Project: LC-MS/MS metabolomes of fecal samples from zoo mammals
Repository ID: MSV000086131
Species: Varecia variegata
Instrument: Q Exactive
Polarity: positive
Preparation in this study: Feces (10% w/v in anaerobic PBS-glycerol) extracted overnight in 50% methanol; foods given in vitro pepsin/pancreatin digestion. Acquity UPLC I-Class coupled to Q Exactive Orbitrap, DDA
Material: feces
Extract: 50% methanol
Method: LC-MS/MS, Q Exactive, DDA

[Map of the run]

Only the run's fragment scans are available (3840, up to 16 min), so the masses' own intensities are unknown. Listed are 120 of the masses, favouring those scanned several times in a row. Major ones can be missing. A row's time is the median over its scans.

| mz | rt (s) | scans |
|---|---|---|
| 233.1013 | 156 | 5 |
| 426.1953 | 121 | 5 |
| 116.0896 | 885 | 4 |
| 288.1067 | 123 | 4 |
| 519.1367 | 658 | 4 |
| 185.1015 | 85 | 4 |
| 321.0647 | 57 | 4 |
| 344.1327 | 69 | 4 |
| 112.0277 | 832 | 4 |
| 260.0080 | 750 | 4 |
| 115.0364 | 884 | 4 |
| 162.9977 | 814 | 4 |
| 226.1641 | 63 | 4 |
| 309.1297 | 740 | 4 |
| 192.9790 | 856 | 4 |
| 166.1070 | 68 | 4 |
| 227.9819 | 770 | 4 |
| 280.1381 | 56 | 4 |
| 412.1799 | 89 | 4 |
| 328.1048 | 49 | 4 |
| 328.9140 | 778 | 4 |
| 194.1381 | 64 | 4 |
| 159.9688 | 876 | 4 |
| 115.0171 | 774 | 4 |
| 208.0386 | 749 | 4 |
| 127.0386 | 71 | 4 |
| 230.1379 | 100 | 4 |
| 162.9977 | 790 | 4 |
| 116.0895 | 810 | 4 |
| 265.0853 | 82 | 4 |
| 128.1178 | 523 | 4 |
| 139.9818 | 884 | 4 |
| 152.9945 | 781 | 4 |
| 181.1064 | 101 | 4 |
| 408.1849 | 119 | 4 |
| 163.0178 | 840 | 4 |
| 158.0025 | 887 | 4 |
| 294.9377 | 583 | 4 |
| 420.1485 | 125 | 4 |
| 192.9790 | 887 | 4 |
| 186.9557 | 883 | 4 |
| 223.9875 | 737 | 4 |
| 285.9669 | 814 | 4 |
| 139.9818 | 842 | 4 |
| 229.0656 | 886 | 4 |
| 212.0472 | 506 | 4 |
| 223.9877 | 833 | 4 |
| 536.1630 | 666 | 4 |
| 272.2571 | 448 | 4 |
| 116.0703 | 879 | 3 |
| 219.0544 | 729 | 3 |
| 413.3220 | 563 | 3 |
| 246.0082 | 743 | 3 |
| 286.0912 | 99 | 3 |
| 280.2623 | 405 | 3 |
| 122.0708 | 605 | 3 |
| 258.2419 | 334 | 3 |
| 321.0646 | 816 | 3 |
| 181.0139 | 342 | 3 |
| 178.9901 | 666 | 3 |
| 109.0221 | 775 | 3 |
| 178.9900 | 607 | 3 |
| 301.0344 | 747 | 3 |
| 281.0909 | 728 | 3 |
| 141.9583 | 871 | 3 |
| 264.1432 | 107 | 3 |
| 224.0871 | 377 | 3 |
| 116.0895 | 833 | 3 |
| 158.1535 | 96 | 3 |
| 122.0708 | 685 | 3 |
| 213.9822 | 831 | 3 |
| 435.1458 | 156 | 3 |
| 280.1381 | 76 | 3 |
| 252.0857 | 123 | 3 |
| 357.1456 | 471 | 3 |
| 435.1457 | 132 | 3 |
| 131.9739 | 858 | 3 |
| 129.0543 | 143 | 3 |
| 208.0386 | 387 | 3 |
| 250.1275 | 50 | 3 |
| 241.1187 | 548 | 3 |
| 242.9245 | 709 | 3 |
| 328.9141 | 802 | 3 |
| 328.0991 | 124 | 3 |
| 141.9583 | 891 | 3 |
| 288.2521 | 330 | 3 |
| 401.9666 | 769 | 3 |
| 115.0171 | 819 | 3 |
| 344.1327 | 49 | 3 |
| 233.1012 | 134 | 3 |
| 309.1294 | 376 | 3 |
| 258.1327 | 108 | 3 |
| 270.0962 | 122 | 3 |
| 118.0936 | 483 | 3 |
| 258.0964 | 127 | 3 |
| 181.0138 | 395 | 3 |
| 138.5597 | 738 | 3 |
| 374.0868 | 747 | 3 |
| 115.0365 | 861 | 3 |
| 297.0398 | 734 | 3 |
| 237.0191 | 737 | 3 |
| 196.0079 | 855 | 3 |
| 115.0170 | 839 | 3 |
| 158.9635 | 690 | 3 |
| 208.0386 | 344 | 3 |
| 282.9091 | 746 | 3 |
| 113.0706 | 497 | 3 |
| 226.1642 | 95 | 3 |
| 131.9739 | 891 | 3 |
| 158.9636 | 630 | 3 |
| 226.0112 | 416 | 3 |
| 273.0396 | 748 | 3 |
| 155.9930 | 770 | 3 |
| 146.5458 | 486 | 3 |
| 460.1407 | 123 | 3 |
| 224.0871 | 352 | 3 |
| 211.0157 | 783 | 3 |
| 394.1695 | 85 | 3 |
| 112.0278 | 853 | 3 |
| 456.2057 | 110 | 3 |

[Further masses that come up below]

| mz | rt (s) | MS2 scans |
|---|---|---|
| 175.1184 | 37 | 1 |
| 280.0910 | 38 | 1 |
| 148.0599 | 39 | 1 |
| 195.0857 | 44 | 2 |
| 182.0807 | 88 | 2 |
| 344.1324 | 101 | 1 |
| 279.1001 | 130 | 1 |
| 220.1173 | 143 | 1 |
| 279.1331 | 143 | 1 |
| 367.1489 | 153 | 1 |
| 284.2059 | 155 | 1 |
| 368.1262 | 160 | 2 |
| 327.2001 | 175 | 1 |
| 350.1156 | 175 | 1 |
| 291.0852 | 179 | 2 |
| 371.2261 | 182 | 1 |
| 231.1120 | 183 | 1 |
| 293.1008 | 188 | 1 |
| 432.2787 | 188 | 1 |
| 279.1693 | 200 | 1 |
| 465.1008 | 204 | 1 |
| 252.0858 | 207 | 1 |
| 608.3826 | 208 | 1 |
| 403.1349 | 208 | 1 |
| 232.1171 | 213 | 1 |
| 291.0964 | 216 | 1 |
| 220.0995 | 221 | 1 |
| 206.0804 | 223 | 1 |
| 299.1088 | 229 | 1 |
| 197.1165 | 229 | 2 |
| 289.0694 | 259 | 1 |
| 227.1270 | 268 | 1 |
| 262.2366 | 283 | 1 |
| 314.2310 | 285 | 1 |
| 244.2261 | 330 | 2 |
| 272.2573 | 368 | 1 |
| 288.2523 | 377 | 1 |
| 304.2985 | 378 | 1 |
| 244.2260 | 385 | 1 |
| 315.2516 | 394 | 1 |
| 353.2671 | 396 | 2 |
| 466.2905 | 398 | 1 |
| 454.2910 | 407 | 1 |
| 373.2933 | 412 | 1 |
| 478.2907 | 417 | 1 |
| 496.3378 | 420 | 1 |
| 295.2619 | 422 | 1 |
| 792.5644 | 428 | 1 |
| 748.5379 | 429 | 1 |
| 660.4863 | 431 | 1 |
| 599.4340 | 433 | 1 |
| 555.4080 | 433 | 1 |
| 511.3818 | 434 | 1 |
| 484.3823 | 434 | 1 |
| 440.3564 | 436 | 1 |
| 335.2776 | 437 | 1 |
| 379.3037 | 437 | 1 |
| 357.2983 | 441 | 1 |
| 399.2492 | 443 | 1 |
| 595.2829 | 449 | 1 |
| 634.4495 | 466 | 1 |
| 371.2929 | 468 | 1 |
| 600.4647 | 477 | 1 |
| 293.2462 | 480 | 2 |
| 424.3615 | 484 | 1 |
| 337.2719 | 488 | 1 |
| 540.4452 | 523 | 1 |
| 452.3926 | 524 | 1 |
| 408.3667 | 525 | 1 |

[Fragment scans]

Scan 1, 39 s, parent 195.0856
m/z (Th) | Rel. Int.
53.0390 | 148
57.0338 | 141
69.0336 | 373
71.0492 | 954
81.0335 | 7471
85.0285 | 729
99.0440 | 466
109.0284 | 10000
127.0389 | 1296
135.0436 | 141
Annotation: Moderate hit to Quebrachitol, COC1C(O)C(O)C(O)C(O)C1O; C7H14O6 as [M+H]+. The formula is firmer than the structure.
Fragment ions:
- 69.0336: C4H5O+
- 71.0492: C4H7O+
- 81.0335: C5H5O+
- 85.0285: C4H5O2+
- 99.0440: C5H7O2+
- 109.0284: C6H5O2+
- 127.0389: C6H7O3+

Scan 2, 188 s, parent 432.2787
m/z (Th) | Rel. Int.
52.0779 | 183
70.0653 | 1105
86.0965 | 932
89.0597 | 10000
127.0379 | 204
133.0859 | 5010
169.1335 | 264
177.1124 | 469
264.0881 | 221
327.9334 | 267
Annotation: [M+NH4]+ of C18H38O10, probably Nonaethylene glycol, OCCOCCOCCOCCOCCOCCOCCOCCOCCO.
Ranked candidates for C18H38O10 [M+NH4]+:
- Nonaethylene glycol, OCCOCCOCCOCCOCCOCCOCCOCCOCCO 0.84
- none of these 0.16
Fragment ions:
- 89.0597: C4H9O2+ (*CCOCCO)
- 133.0859: C6H13O3+ (*CCOCCOCCO)
- 177.1124: C8H17O4+ (*CCOCCOCCOCCO)

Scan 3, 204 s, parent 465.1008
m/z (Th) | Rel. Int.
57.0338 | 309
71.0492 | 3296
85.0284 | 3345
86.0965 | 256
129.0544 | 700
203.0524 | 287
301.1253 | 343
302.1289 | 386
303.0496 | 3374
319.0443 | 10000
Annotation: Neutral formula C21H20O12 ([M+H]+); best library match Myricitrin, SMILES CC1OC(Oc2c(-c3cc(O)c(O)c(O)c3)oc3cc(O)cc(O)c3c2=O)C(O)C(O)C1O. No standard was run, so an isomer is possible.
Fragment ions:
- 57.0338: C3H5O+
- 71.0492: C4H7O+
- 85.0284: C4H5O2+
- 129.0544: C6H9O3+
- 303.0496: C15H11O7+
- 319.0443: C15H11O8+

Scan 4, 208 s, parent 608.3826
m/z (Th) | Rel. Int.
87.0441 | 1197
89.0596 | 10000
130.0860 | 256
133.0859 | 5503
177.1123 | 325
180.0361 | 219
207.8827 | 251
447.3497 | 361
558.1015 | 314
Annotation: C26H54O14, seen as [M+NH4]+; assigned to HO-PEG13-OH, OCCOCCOCCOCCOCCOCCOCCOCCOCCOCCOCCOCCOCCO.
Ranked candidates for C26H54O14 [M+NH4]+:
- HO-PEG13-OH, OCCOCCOCCOCCOCCOCCOCCOCCOCCOCCOCCOCCOCCO 0.96
- none of these 0.04
Fragment ions:
- 87.0441: C4H7O2+
- 89.0596: C4H9O2+ (*CCOCCO)
- 133.0859: C6H13O3+ (*CCOCCOCCO)

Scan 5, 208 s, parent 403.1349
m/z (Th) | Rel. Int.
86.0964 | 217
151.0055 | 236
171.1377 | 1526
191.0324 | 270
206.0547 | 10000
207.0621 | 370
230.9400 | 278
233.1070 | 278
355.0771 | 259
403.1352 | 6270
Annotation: [M+Na]+ of C19H24O8; best candidate, uncertain: COc1cc(C(O)C(CO)Oc2c(OC)cc(CO)cc2OC)ccc1O. Likely class: Dibenzylbutane lignans.
Ranked candidates for C19H24O8 [M+Na]+:
- COc1cc(C(O)C(CO)Oc2c(OC)cc(CO)cc2OC)ccc1O 0.56
- none of these 0.44
Fragment ions:
- 171.1377: C10H19O2+
- 206.0547: C9H11NaO4+•
- 403.1352: C19H24NaO8+ (precursor)

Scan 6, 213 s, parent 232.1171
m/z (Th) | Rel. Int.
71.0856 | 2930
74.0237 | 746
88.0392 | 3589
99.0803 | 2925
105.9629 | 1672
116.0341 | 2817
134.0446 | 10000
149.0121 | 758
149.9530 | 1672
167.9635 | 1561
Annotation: Tentatively Asp-C6:0, CCCCCC(=O)NC(CC(=O)O)C(=O)O or a related isomer (C10H17NO5, [M+H]+). Likely class: Carboxylic acids and derivatives.
Ranked candidates for C10H17NO5 [M+H]+:
- Asp-C6:0, CCCCCC(=O)NC(CC(=O)O)C(=O)O 0.23
- none of these 0.77
Fragment ions:
- 71.0856: C5H11+
- 74.0237: C2H4NO2+
- 88.0392: C3H6NO2+
- 99.0803: C6H11O+
- 116.0341: C4H6NO3+
- 134.0446: C4H8NO4+ (C6H10O lost)

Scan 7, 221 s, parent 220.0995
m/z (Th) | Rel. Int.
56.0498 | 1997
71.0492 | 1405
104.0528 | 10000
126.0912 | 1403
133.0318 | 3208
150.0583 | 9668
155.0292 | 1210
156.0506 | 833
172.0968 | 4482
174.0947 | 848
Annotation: Neutral formula C9H17NO3S ([M+H]+); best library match Met-C4:0, SMILES CCCC(=O)NC(CCSC)C(=O)O.
Fragment ions:
- 56.0498: C3H6N+
- 71.0492: C4H7O+ (*C(=O)CCC)
- 104.0528: C4H10NS+
- 126.0912: C7H12NO+ (C2H6O2S lost)
- 133.0318: C5H9O2S+ (*C(CCSC)C(=O)O)
- 150.0583: C5H12NO2S+ (*NC(CCSC)C(=O)O)
- 172.0968: C8H14NO3+ (CH4S lost)
- 174.0947: C8H16NOS+ (CH2O2 lost)

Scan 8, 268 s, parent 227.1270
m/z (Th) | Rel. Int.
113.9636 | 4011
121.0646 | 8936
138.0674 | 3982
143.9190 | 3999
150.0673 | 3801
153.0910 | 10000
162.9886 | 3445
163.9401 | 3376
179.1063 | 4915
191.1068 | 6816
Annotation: Tentatively 3-(4-ethyl-2-methoxyphenoxy)propane-1,2-diol, CCc1ccc(OCC(O)CO)c(OC)c1 or a related isomer (C12H18O4, [M+H]+).
Ranked candidates for C12H18O4 [M+H]+:
- 3-(4-ethyl-2-methoxyphenoxy)propane-1,2-diol, CCc1ccc(OCC(O)CO)c(OC)c1 0.40
- none of these 0.60
Fragment ions:
- 121.0646: C8H9O+
- 138.0674: C8H10O2+•
- 150.0673: C9H10O2+•
- 153.0910: C9H13O2+ (C3H6O2 lost)
- 179.1063: C11H15O2+ (CH4O2 lost)
- 191.1068: C12H15O2+ (2 H2O lost)

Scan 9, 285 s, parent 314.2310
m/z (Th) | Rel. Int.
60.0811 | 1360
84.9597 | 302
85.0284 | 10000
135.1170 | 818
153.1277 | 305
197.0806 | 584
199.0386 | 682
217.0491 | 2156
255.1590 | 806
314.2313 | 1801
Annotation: acylcarnitine; CAR 10:1; C17H31NO4; [M+H]+. The chain is known only by its carbons and double bonds.
Fragment ions:
- 60.0811: C3H10N+
- 85.0284: C4H5O2+
- 135.1170: C10H15+
- 255.1590: C14H23O4+ (C3H9N lost)
- 314.2313: C17H32NO4+ (precursor)

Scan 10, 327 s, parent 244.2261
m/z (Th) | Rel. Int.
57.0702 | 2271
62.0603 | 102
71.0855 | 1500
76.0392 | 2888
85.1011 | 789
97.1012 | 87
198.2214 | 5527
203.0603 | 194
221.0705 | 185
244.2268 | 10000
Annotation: Level 2: C14H29NO2 | [M+H]+ | C(CCCCCCCC)CCCNCC(=O)O Chain, branch and double-bond positions are not determined.
Fragment ions:
- 57.0702: C4H9+
- 71.0855: C5H11+
- 76.0392: C2H6NO2+
- 85.1011: C6H13+
- 198.2214: C13H28N+ (CH2O2 lost)
- 244.2268: C14H30NO2+ (precursor)

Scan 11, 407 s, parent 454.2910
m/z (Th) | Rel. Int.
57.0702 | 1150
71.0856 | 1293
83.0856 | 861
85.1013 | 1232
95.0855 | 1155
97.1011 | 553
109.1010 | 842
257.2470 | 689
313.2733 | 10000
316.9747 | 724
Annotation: [M+H]+ of LPE 16:0, C21H44NO7P (rule-based lipid annotation). Branching and the place of the chain on the backbone are not determined.
Fragment ions:
- 57.0702: C4H9+
- 71.0856: C5H11+
- 83.0856: C6H11+
- 85.1013: C6H13+
- 95.0855: C7H11+
- 97.1011: C7H13+
- 109.1010: C8H13+
- 257.2470: C16H33O2+
- 313.2733: C19H37O3+

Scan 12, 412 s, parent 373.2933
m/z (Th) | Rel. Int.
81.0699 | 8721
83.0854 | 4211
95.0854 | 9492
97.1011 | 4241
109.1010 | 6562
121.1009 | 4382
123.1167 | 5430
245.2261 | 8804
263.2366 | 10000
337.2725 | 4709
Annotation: A weak lead: MG 18:1;O, C21H40O5, [M+H]+.
Fragment ions:
- 81.0699: C6H9+
- 83.0854: C6H11+
- 95.0854: C7H11+
- 97.1011: C7H13+
- 109.1010: C8H13+
- 121.1009: C9H13+
- 123.1167: C9H15+
- 245.2261: C18H29+
- 263.2366: C18H31O+
- 337.2725: C21H37O3+ (2 H2O lost)

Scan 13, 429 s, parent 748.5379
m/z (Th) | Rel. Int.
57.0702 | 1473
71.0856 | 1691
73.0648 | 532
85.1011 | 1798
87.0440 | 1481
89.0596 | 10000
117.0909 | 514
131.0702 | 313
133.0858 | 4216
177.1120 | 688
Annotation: Tentatively CCCCCCCCCCOCCOCCOCCOCCOCCOCCOCCOCCOCCOCCOCCOCCOCCO or a related isomer (C36H74O14, [M+NH4]+).
Fragment ions:
- 57.0702: C4H9+
- 71.0856: C5H11+
- 73.0648: C4H9O+
- 85.1011: C6H13+
- 87.0440: C4H7O2+
- 89.0596: C4H9O2+
- 117.0909: C6H13O2+
- 133.0858: C6H13O3+
- 177.1120: C8H17O4+

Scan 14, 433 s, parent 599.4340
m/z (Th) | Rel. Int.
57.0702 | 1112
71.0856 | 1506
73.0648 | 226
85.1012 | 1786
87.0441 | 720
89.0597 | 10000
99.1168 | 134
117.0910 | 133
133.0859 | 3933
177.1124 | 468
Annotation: Tentatively CCCCCCCCCCOCCOCCOCCOCCOCCOCCOCCOCCOCCOCCO or a related isomer (C30H62O11, [M+H]+).
Fragment ions:
- 57.0702: C4H9+
- 71.0856: C5H11+
- 85.1012: C6H13+
- 87.0441: C4H7O2+
- 89.0597: C4H9O2+
- 133.0859: C6H13O3+
- 177.1124: C8H17O4+

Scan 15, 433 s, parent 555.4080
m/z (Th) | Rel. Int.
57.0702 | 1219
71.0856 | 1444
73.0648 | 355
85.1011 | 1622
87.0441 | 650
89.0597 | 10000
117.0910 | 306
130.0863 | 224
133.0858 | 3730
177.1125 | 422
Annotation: Tentatively CCCCCCCCCCOCCOCCOCCOCCOCCOCCOCCOCCOCCO or a related isomer (C28H58O10, [M+H]+).
Fragment ions:
- 57.0702: C4H9+
- 71.0856: C5H11+
- 85.1011: C6H13+
- 87.0441: C4H7O2+
- 89.0597: C4H9O2+
- 133.0858: C6H13O3+
- 177.1125: C8H17O4+

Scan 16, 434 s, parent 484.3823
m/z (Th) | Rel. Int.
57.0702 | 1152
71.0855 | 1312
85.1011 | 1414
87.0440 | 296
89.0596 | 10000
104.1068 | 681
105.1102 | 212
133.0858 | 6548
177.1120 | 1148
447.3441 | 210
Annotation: Tentatively CCCCCCCCCCOCCOCCOCCOCCOCCOCCOCCO or a related isomer (C24H50O8, [M+NH4]+).
Fragment ions:
- 57.0702: C4H9+
- 71.0855: C5H11+
- 85.1011: C6H13+
- 89.0596: C4H9O2+
- 133.0858: C6H13O3+
- 177.1120: C8H17O4+

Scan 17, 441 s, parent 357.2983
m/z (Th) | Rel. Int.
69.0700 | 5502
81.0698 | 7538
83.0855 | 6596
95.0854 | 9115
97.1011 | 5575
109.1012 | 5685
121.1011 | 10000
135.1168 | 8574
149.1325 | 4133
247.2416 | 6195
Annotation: A weak lead: MG 18:1, C21H40O4, [M+H]+.
Fragment ions:
- 69.0700: C5H9+
- 81.0698: C6H9+
- 83.0855: C6H11+
- 95.0854: C7H11+
- 97.1011: C7H13+
- 109.1012: C8H13+
- 121.1011: C9H13+
- 135.1168: C10H15+
- 149.1325: C11H17+
- 247.2416: C18H31+

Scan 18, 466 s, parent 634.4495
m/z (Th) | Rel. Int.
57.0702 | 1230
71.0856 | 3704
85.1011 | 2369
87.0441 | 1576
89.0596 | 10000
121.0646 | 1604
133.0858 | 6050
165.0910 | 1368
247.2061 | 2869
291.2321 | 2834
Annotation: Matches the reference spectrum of Nonoxynol-9. Formula C33H60O10, ion [M+NH4]+, structure CCCCCCCCCc1ccc(OCCOCCOCCOCCOCCOCCOCCOCCOCCO)cc1.
Fragment ions:
- 57.0702: C4H9+ (*CCCC)
- 71.0856: C5H11+ (*CCCCC)
- 85.1011: C6H13+ (*CCCCCC)
- 87.0441: C4H7O2+
- 89.0596: C4H9O2+ (*CCOCCO)
- 121.0646: C8H9O+
- 133.0858: C6H13O3+ (*CCOCCOCCO)
- 165.0910: C10H13O2+
- 247.2061: C17H27O+ (*CCOc1ccc(CCCCCCCCC)cc1)
- 291.2321: C19H31O2+ (*CCOCCOc1ccc(CCCCCCCCC)cc1)

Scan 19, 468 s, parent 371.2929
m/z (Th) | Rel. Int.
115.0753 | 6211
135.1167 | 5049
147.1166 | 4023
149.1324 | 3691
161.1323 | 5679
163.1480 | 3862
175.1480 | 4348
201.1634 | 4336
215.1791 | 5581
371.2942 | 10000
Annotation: Likely Methyl Deoxycholate, COC(=O)CCC(C)C1CCC2C3CCC4CC(O)CCC4(C)C3CC(O)C12C or a close isomer (C25H42O4, [M+H-2H2O]+).
Ranked candidates:
- Methyl Deoxycholate, COC(=O)CCC(C)C1CCC2C3CCC4CC(O)CCC4(C)C3CC(O)C12C as [M+H-2H2O]+ 0.48
- COC(=O)CCC(C)C1CCC2C3C(O)CC4CC(O)CCC4(C)C3CCC12C as [M+H-2H2O]+ 0.06
- COC(=O)CCC(C)C1CCC2C3CCC4C=CCCC4(C)C3CC(O)C12C as [M+H-H2O]+ 0.05
- COC(=O)CCC(C)C1CCC2C3CCC4CC(O)CCC4(C)C3C(O)CC12C as [M+H-2H2O]+ 0.05
- CC(CCC(=O)O)C1(C)CCC2C3C(O)CC4CC(O)CCC4(C)C3CCC21C as [M+H-2H2O]+ 0.03
- none of these 0.33
Fragment ions:
- 115.0753: C6H11O2+
- 135.1167: C10H15+
- 147.1166: C11H15+
- 149.1324: C11H17+
- 161.1323: C12H17+
- 163.1480: C12H19+
- 175.1480: C13H19+
- 201.1634: C15H21+
- 215.1791: C16H23+
- 371.2942: C25H39O2+ (precursor)

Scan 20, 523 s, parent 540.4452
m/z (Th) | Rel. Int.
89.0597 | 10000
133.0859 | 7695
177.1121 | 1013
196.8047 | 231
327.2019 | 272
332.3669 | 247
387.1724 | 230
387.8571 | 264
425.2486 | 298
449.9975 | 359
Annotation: Tentatively CCCCCCCCCCCCCCOCCOCCOCCOCCOCCOCCOCCO or a related isomer (C28H58O8, [M+NH4]+). Likely class: Organooxygen compounds.

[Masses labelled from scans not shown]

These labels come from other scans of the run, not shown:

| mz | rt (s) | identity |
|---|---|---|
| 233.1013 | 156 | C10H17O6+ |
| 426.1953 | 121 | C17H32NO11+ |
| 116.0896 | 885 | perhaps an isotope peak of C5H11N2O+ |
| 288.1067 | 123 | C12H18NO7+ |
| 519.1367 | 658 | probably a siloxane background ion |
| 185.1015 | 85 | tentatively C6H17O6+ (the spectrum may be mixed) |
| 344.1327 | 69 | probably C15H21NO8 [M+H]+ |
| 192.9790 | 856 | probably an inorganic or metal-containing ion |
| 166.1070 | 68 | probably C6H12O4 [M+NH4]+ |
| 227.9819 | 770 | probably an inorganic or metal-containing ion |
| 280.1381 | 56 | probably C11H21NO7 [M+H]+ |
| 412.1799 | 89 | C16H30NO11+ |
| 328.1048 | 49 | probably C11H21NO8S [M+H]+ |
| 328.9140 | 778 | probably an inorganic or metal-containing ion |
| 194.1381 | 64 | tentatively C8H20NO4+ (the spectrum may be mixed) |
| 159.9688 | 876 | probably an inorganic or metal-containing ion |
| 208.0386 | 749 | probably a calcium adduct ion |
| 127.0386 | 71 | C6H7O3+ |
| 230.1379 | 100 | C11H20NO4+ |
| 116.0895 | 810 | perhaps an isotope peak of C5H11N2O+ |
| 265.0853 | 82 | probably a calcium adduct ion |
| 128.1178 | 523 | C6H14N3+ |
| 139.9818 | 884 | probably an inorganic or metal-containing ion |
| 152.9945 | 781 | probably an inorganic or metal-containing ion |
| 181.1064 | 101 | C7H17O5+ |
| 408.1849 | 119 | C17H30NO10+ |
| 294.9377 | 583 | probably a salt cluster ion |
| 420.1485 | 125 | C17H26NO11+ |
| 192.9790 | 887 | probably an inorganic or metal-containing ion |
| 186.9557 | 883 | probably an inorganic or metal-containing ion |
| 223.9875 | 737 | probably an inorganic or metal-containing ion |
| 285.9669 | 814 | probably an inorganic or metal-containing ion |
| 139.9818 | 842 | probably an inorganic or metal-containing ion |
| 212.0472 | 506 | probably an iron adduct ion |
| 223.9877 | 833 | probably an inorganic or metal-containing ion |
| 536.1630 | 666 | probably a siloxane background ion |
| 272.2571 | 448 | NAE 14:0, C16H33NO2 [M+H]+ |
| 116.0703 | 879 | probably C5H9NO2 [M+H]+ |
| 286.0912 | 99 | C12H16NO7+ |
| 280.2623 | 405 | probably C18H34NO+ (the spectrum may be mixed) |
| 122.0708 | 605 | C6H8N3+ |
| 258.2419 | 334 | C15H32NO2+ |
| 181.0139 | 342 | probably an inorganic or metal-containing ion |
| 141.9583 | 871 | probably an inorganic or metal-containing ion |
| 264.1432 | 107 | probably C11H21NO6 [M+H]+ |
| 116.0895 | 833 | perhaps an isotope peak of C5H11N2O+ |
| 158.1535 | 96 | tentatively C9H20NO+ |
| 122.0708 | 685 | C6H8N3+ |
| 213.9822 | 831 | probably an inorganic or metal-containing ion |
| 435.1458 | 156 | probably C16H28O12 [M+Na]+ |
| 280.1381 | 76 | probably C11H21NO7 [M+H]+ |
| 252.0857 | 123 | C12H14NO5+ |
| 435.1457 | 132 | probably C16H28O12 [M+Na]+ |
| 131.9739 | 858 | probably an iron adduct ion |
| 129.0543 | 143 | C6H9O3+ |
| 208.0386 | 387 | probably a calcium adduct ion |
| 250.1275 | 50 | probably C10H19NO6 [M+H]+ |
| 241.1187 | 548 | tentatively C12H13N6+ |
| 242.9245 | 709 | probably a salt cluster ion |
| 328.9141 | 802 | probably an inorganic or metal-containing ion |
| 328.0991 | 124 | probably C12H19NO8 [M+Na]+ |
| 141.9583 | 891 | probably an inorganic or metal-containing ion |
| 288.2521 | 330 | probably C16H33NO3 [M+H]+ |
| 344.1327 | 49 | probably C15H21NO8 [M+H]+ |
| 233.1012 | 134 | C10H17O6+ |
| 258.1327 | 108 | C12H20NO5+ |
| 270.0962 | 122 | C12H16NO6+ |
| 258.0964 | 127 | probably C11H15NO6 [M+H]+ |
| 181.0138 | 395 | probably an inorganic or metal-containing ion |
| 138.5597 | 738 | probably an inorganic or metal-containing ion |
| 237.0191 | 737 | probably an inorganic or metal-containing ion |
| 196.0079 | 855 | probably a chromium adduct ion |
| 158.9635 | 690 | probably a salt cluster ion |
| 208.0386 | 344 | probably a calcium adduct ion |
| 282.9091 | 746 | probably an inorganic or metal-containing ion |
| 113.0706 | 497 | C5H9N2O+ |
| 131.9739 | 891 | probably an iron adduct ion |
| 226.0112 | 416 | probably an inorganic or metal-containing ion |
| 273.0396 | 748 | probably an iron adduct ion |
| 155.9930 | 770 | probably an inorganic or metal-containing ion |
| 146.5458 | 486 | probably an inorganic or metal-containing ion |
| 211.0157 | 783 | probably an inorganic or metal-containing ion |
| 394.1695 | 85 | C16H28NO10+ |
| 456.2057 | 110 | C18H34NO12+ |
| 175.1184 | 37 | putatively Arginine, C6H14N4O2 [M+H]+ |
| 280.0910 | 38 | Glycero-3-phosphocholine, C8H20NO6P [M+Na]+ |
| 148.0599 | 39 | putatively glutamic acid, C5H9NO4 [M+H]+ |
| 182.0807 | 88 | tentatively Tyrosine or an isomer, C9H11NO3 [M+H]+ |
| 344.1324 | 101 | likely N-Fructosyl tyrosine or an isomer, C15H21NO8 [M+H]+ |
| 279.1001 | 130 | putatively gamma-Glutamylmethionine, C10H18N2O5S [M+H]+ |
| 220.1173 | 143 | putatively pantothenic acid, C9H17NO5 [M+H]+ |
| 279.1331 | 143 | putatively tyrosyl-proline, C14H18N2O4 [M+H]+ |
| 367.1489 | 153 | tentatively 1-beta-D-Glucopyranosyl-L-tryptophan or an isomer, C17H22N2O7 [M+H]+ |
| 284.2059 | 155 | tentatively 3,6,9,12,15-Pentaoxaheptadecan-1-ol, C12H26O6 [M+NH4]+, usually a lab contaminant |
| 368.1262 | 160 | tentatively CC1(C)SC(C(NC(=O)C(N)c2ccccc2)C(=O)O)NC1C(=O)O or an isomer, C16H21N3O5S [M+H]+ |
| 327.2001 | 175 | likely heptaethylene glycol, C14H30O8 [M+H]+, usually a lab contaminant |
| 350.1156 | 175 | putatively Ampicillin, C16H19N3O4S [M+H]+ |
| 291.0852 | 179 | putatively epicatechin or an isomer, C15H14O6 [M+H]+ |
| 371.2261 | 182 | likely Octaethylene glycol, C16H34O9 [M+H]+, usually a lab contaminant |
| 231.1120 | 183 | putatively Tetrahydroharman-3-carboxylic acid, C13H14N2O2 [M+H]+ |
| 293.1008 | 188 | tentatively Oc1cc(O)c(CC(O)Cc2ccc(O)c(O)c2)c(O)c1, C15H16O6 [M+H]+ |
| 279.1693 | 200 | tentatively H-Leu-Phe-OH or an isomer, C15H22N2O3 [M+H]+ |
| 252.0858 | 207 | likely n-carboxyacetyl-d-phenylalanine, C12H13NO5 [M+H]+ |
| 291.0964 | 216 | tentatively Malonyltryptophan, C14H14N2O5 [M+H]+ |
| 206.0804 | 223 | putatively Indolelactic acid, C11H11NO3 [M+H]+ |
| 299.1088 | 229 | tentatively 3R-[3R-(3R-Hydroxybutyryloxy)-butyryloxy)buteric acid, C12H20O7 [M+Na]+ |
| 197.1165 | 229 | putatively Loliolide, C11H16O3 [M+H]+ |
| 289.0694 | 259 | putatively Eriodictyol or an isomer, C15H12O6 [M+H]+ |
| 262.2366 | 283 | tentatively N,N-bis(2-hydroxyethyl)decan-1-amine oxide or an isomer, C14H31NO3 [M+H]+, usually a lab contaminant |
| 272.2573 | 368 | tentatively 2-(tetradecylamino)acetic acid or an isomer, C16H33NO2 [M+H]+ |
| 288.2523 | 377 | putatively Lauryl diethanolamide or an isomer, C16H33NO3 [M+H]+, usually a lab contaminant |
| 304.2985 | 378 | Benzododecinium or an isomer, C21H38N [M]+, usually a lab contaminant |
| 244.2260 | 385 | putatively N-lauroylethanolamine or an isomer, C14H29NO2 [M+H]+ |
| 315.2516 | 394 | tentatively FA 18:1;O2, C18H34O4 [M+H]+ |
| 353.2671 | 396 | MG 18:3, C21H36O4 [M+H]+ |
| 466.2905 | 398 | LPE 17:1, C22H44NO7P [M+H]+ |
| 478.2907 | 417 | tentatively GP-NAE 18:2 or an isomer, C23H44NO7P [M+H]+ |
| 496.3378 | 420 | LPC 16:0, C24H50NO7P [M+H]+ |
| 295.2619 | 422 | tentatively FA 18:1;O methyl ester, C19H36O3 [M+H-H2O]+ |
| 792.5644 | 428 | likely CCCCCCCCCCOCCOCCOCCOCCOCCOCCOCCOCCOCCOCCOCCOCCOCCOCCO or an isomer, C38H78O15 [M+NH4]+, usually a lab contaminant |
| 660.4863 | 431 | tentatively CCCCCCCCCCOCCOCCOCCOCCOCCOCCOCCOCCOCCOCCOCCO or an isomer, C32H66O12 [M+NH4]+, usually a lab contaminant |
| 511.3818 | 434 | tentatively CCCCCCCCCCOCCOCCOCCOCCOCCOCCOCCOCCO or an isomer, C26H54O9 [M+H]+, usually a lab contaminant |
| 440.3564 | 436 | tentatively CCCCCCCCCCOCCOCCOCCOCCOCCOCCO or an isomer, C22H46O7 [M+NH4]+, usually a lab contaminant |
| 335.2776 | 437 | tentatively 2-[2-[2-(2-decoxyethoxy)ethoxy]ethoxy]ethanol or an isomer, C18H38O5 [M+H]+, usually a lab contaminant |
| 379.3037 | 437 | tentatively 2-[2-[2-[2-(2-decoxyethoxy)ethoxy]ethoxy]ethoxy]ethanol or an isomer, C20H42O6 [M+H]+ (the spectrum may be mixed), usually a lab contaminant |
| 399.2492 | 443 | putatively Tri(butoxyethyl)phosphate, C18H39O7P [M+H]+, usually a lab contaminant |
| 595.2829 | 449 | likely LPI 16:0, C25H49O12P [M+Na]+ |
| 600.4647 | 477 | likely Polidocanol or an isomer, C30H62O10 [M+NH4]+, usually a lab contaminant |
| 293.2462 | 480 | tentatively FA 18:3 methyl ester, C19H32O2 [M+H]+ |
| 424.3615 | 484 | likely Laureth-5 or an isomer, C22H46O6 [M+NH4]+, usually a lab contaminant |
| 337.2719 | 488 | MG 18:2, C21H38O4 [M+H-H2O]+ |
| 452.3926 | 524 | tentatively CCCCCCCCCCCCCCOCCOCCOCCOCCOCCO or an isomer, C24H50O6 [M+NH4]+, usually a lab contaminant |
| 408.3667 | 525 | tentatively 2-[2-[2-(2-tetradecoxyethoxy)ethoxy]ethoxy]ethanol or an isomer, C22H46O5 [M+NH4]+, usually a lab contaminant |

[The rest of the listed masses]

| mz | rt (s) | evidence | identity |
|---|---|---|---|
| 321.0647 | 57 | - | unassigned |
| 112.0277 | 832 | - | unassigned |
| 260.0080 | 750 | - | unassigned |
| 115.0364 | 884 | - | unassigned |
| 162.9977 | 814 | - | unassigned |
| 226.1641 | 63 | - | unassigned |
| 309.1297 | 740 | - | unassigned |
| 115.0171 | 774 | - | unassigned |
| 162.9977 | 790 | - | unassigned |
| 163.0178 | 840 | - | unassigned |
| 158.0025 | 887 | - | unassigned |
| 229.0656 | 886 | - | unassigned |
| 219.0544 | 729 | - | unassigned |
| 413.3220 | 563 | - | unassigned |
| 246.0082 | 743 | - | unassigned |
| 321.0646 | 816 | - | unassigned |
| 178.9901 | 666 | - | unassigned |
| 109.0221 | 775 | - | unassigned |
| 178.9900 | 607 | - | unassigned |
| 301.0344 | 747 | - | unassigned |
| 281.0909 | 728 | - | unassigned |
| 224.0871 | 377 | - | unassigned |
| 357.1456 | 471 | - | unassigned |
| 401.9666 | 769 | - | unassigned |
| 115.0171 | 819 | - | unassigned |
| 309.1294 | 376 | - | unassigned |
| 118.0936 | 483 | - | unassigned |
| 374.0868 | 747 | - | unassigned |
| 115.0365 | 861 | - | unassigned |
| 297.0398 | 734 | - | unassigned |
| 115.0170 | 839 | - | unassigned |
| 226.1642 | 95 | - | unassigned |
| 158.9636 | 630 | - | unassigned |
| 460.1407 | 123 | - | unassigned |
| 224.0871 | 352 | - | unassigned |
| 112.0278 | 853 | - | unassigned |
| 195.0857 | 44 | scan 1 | tentatively Quebrachitol or an isomer, C7H14O6 [M+H]+ |
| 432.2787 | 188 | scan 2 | likely Nonaethylene glycol, C18H38O10 [M+NH4]+, usually a lab contaminant |
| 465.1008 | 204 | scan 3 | putatively Myricitrin or an isomer, C21H20O12 [M+H]+ |
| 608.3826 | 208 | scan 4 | HO-PEG13-OH, C26H54O14 [M+NH4]+, usually a lab contaminant |
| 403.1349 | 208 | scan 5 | tentatively COc1cc(C(O)C(CO)Oc2c(OC)cc(CO)cc2OC)ccc1O, C19H24O8 [M+Na]+ |
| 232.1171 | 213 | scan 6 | tentatively Asp-C6:0 or an isomer, C10H17NO5 [M+H]+ |
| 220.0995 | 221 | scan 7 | putatively Met-C4:0, C9H17NO3S [M+H]+ |
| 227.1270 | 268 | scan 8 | tentatively 3-(4-ethyl-2-methoxyphenoxy)propane-1,2-diol or an isomer, C12H18O4 [M+H]+ |
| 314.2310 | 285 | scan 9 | CAR 10:1, C17H31NO4 [M+H]+ |
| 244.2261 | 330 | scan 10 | putatively CCCCCCCCCCCCNCC(=O)O or an isomer, C14H29NO2 [M+H]+, usually a lab contaminant |
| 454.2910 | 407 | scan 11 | LPE 16:0, C21H44NO7P [M+H]+ |
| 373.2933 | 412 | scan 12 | tentatively MG 18:1;O, C21H40O5 [M+H]+ |
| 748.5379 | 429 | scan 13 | tentatively CCCCCCCCCCOCCOCCOCCOCCOCCOCCOCCOCCOCCOCCOCCOCCOCCO or an isomer, C36H74O14 [M+NH4]+, usually a lab contaminant |
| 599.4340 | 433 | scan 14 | tentatively CCCCCCCCCCOCCOCCOCCOCCOCCOCCOCCOCCOCCOCCO or an isomer, C30H62O11 [M+H]+, usually a lab contaminant |
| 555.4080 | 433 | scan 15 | tentatively CCCCCCCCCCOCCOCCOCCOCCOCCOCCOCCOCCOCCO or an isomer, C28H58O10 [M+H]+, usually a lab contaminant |
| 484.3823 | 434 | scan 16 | tentatively CCCCCCCCCCOCCOCCOCCOCCOCCOCCOCCO or an isomer, C24H50O8 [M+NH4]+, usually a lab contaminant |
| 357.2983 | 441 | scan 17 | tentatively MG 18:1, C21H40O4 [M+H]+ |
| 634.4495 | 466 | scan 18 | putatively Nonoxynol-9, C33H60O10 [M+NH4]+, usually a lab contaminant |
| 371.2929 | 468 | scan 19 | likely Methyl Deoxycholate or an isomer, C25H42O4 [M+H-2H2O]+ |
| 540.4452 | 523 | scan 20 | tentatively CCCCCCCCCCCCCCOCCOCCOCCOCCOCCOCCOCCO or an isomer, C28H58O8 [M+NH4]+, usually a lab contaminant |

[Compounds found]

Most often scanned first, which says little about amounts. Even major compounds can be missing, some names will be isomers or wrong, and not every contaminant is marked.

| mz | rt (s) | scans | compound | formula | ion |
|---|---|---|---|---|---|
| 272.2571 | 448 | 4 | NAE 14:0 | C16H33NO2 | [M+H]+ |
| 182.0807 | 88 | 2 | tentatively Tyrosine or an isomer | C9H11NO3 | [M+H]+ |
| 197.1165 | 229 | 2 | putatively Loliolide | C11H16O3 | [M+H]+ |
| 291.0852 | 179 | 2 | putatively epicatechin or an isomer | C15H14O6 | [M+H]+ |
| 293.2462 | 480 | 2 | tentatively FA 18:3 methyl ester | C19H32O2 | [M+H]+ |
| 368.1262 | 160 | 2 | tentatively CC1(C)SC(C(NC(=O)C(N)c2ccccc2)C(=O)O)NC1C(=O)O or an isomer | C16H21N3O5S | [M+H]+ |
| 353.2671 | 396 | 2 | MG 18:3 | C21H36O4 | [M+H]+ |
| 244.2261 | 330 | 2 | putatively CCCCCCCCCCCCNCC(=O)O or an isomer, usually a lab contaminant | C14H29NO2 | [M+H]+ |
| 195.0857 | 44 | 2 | tentatively Quebrachitol or an isomer | C7H14O6 | [M+H]+ |
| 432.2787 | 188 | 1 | likely Nonaethylene glycol, usually a lab contaminant | C18H38O10 | [M+NH4]+ |
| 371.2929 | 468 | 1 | likely Methyl Deoxycholate or an isomer | C25H42O4 | [M+H-2H2O]+ |
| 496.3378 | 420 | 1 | LPC 16:0 | C24H50NO7P | [M+H]+ |
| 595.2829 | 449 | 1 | likely LPI 16:0 | C25H49O12P | [M+Na]+ |
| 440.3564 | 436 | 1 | tentatively CCCCCCCCCCOCCOCCOCCOCCOCCOCCO or an isomer, usually a lab contaminant | C22H46O7 | [M+NH4]+ |
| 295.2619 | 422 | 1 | tentatively FA 18:1;O methyl ester | C19H36O3 | [M+H-H2O]+ |
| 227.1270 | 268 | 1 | tentatively 3-(4-ethyl-2-methoxyphenoxy)propane-1,2-diol or an isomer | C12H18O4 | [M+H]+ |
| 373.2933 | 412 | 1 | tentatively MG 18:1;O | C21H40O5 | [M+H]+ |
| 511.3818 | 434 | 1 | tentatively CCCCCCCCCCOCCOCCOCCOCCOCCOCCOCCOCCO or an isomer, usually a lab contaminant | C26H54O9 | [M+H]+ |
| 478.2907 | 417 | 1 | tentatively GP-NAE 18:2 or an isomer | C23H44NO7P | [M+H]+ |
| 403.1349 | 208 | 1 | tentatively COc1cc(C(O)C(CO)Oc2c(OC)cc(CO)cc2OC)ccc1O | C19H24O8 | [M+Na]+ |
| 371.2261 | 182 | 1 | likely Octaethylene glycol, usually a lab contaminant | C16H34O9 | [M+H]+ |
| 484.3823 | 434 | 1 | tentatively CCCCCCCCCCOCCOCCOCCOCCOCCOCCOCCO or an isomer, usually a lab contaminant | C24H50O8 | [M+NH4]+ |
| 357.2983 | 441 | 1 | tentatively MG 18:1 | C21H40O4 | [M+H]+ |
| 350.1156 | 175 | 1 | putatively Ampicillin | C16H19N3O4S | [M+H]+ |
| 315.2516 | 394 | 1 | tentatively FA 18:1;O2 | C18H34O4 | [M+H]+ |
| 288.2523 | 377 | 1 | putatively Lauryl diethanolamide or an isomer, usually a lab contaminant | C16H33NO3 | [M+H]+ |
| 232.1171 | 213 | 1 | tentatively Asp-C6:0 or an isomer | C10H17NO5 | [M+H]+ |
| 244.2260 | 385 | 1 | putatively N-lauroylethanolamine or an isomer | C14H29NO2 | [M+H]+ |
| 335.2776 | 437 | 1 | tentatively 2-[2-[2-(2-decoxyethoxy)ethoxy]ethoxy]ethanol or an isomer, usually a lab contaminant | C18H38O5 | [M+H]+ |
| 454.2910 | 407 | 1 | LPE 16:0 | C21H44NO7P | [M+H]+ |
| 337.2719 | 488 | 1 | MG 18:2 | C21H38O4 | [M+H-H2O]+ |
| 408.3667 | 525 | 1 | tentatively 2-[2-[2-(2-tetradecoxyethoxy)ethoxy]ethoxy]ethanol or an isomer, usually a lab contaminant | C22H46O5 | [M+NH4]+ |
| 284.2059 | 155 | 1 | tentatively 3,6,9,12,15-Pentaoxaheptadecan-1-ol, usually a lab contaminant | C12H26O6 | [M+NH4]+ |
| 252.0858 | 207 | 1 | likely n-carboxyacetyl-d-phenylalanine | C12H13NO5 | [M+H]+ |
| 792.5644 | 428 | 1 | likely CCCCCCCCCCOCCOCCOCCOCCOCCOCCOCCOCCOCCOCCOCCOCCOCCOCCO or an isomer, usually a lab contaminant | C38H78O15 | [M+NH4]+ |
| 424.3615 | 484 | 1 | likely Laureth-5 or an isomer, usually a lab contaminant | C22H46O6 | [M+NH4]+ |
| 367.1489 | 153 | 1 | tentatively 1-beta-D-Glucopyranosyl-L-tryptophan or an isomer | C17H22N2O7 | [M+H]+ |
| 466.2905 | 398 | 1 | LPE 17:1 | C22H44NO7P | [M+H]+ |
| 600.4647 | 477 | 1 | likely Polidocanol or an isomer, usually a lab contaminant | C30H62O10 | [M+NH4]+ |
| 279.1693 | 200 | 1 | tentatively H-Leu-Phe-OH or an isomer | C15H22N2O3 | [M+H]+ |
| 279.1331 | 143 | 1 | putatively tyrosyl-proline | C14H18N2O4 | [M+H]+ |
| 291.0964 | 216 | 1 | tentatively Malonyltryptophan | C14H14N2O5 | [M+H]+ |
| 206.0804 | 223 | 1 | putatively Indolelactic acid | C11H11NO3 | [M+H]+ |
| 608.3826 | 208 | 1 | HO-PEG13-OH, usually a lab contaminant | C26H54O14 | [M+NH4]+ |
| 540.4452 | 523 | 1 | tentatively CCCCCCCCCCCCCCOCCOCCOCCOCCOCCOCCOCCO or an isomer, usually a lab contaminant | C28H58O8 | [M+NH4]+ |
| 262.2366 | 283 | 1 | tentatively N,N-bis(2-hydroxyethyl)decan-1-amine oxide or an isomer, usually a lab contaminant | C14H31NO3 | [M+H]+ |
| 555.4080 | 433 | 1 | tentatively CCCCCCCCCCOCCOCCOCCOCCOCCOCCOCCOCCOCCO or an isomer, usually a lab contaminant | C28H58O10 | [M+H]+ |
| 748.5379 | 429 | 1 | tentatively CCCCCCCCCCOCCOCCOCCOCCOCCOCCOCCOCCOCCOCCOCCOCCOCCO or an isomer, usually a lab contaminant | C36H74O14 | [M+NH4]+ |
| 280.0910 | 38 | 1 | Glycero-3-phosphocholine | C8H20NO6P | [M+Na]+ |
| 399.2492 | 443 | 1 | putatively Tri(butoxyethyl)phosphate, usually a lab contaminant | C18H39O7P | [M+H]+ |
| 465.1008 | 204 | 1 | putatively Myricitrin or an isomer | C21H20O12 | [M+H]+ |
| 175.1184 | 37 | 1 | putatively Arginine | C6H14N4O2 | [M+H]+ |
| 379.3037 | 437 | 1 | tentatively 2-[2-[2-[2-(2-decoxyethoxy)ethoxy]ethoxy]ethoxy]ethanol or an isomer (the spectrum may be mixed), usually a lab contaminant | C20H42O6 | [M+H]+ |
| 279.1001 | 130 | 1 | putatively gamma-Glutamylmethionine | C10H18N2O5S | [M+H]+ |
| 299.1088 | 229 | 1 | tentatively 3R-[3R-(3R-Hydroxybutyryloxy)-butyryloxy)buteric acid | C12H20O7 | [M+Na]+ |
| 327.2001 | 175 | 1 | likely heptaethylene glycol, usually a lab contaminant | C14H30O8 | [M+H]+ |
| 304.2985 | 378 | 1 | Benzododecinium or an isomer, usually a lab contaminant | C21H38N | [M]+ |
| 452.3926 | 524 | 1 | tentatively CCCCCCCCCCCCCCOCCOCCOCCOCCOCCO or an isomer, usually a lab contaminant | C24H50O6 | [M+NH4]+ |
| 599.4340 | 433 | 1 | tentatively CCCCCCCCCCOCCOCCOCCOCCOCCOCCOCCOCCOCCOCCO or an isomer, usually a lab contaminant | C30H62O11 | [M+H]+ |
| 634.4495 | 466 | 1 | putatively Nonoxynol-9, usually a lab contaminant | C33H60O10 | [M+NH4]+ |
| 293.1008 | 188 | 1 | tentatively Oc1cc(O)c(CC(O)Cc2ccc(O)c(O)c2)c(O)c1 | C15H16O6 | [M+H]+ |
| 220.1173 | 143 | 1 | putatively pantothenic acid | C9H17NO5 | [M+H]+ |
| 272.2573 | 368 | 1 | tentatively 2-(tetradecylamino)acetic acid or an isomer | C16H33NO2 | [M+H]+ |
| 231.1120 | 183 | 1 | putatively Tetrahydroharman-3-carboxylic acid | C13H14N2O2 | [M+H]+ |
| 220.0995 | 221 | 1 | putatively Met-C4:0 | C9H17NO3S | [M+H]+ |
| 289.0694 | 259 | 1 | putatively Eriodictyol or an isomer | C15H12O6 | [M+H]+ |
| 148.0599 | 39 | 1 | putatively glutamic acid | C5H9NO4 | [M+H]+ |
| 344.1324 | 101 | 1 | likely N-Fructosyl tyrosine or an isomer | C15H21NO8 | [M+H]+ |
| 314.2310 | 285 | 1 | CAR 10:1 | C17H31NO4 | [M+H]+ |
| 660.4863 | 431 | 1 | tentatively CCCCCCCCCCOCCOCCOCCOCCOCCOCCOCCOCCOCCOCCOCCO or an isomer, usually a lab contaminant | C32H66O12 | [M+NH4]+ |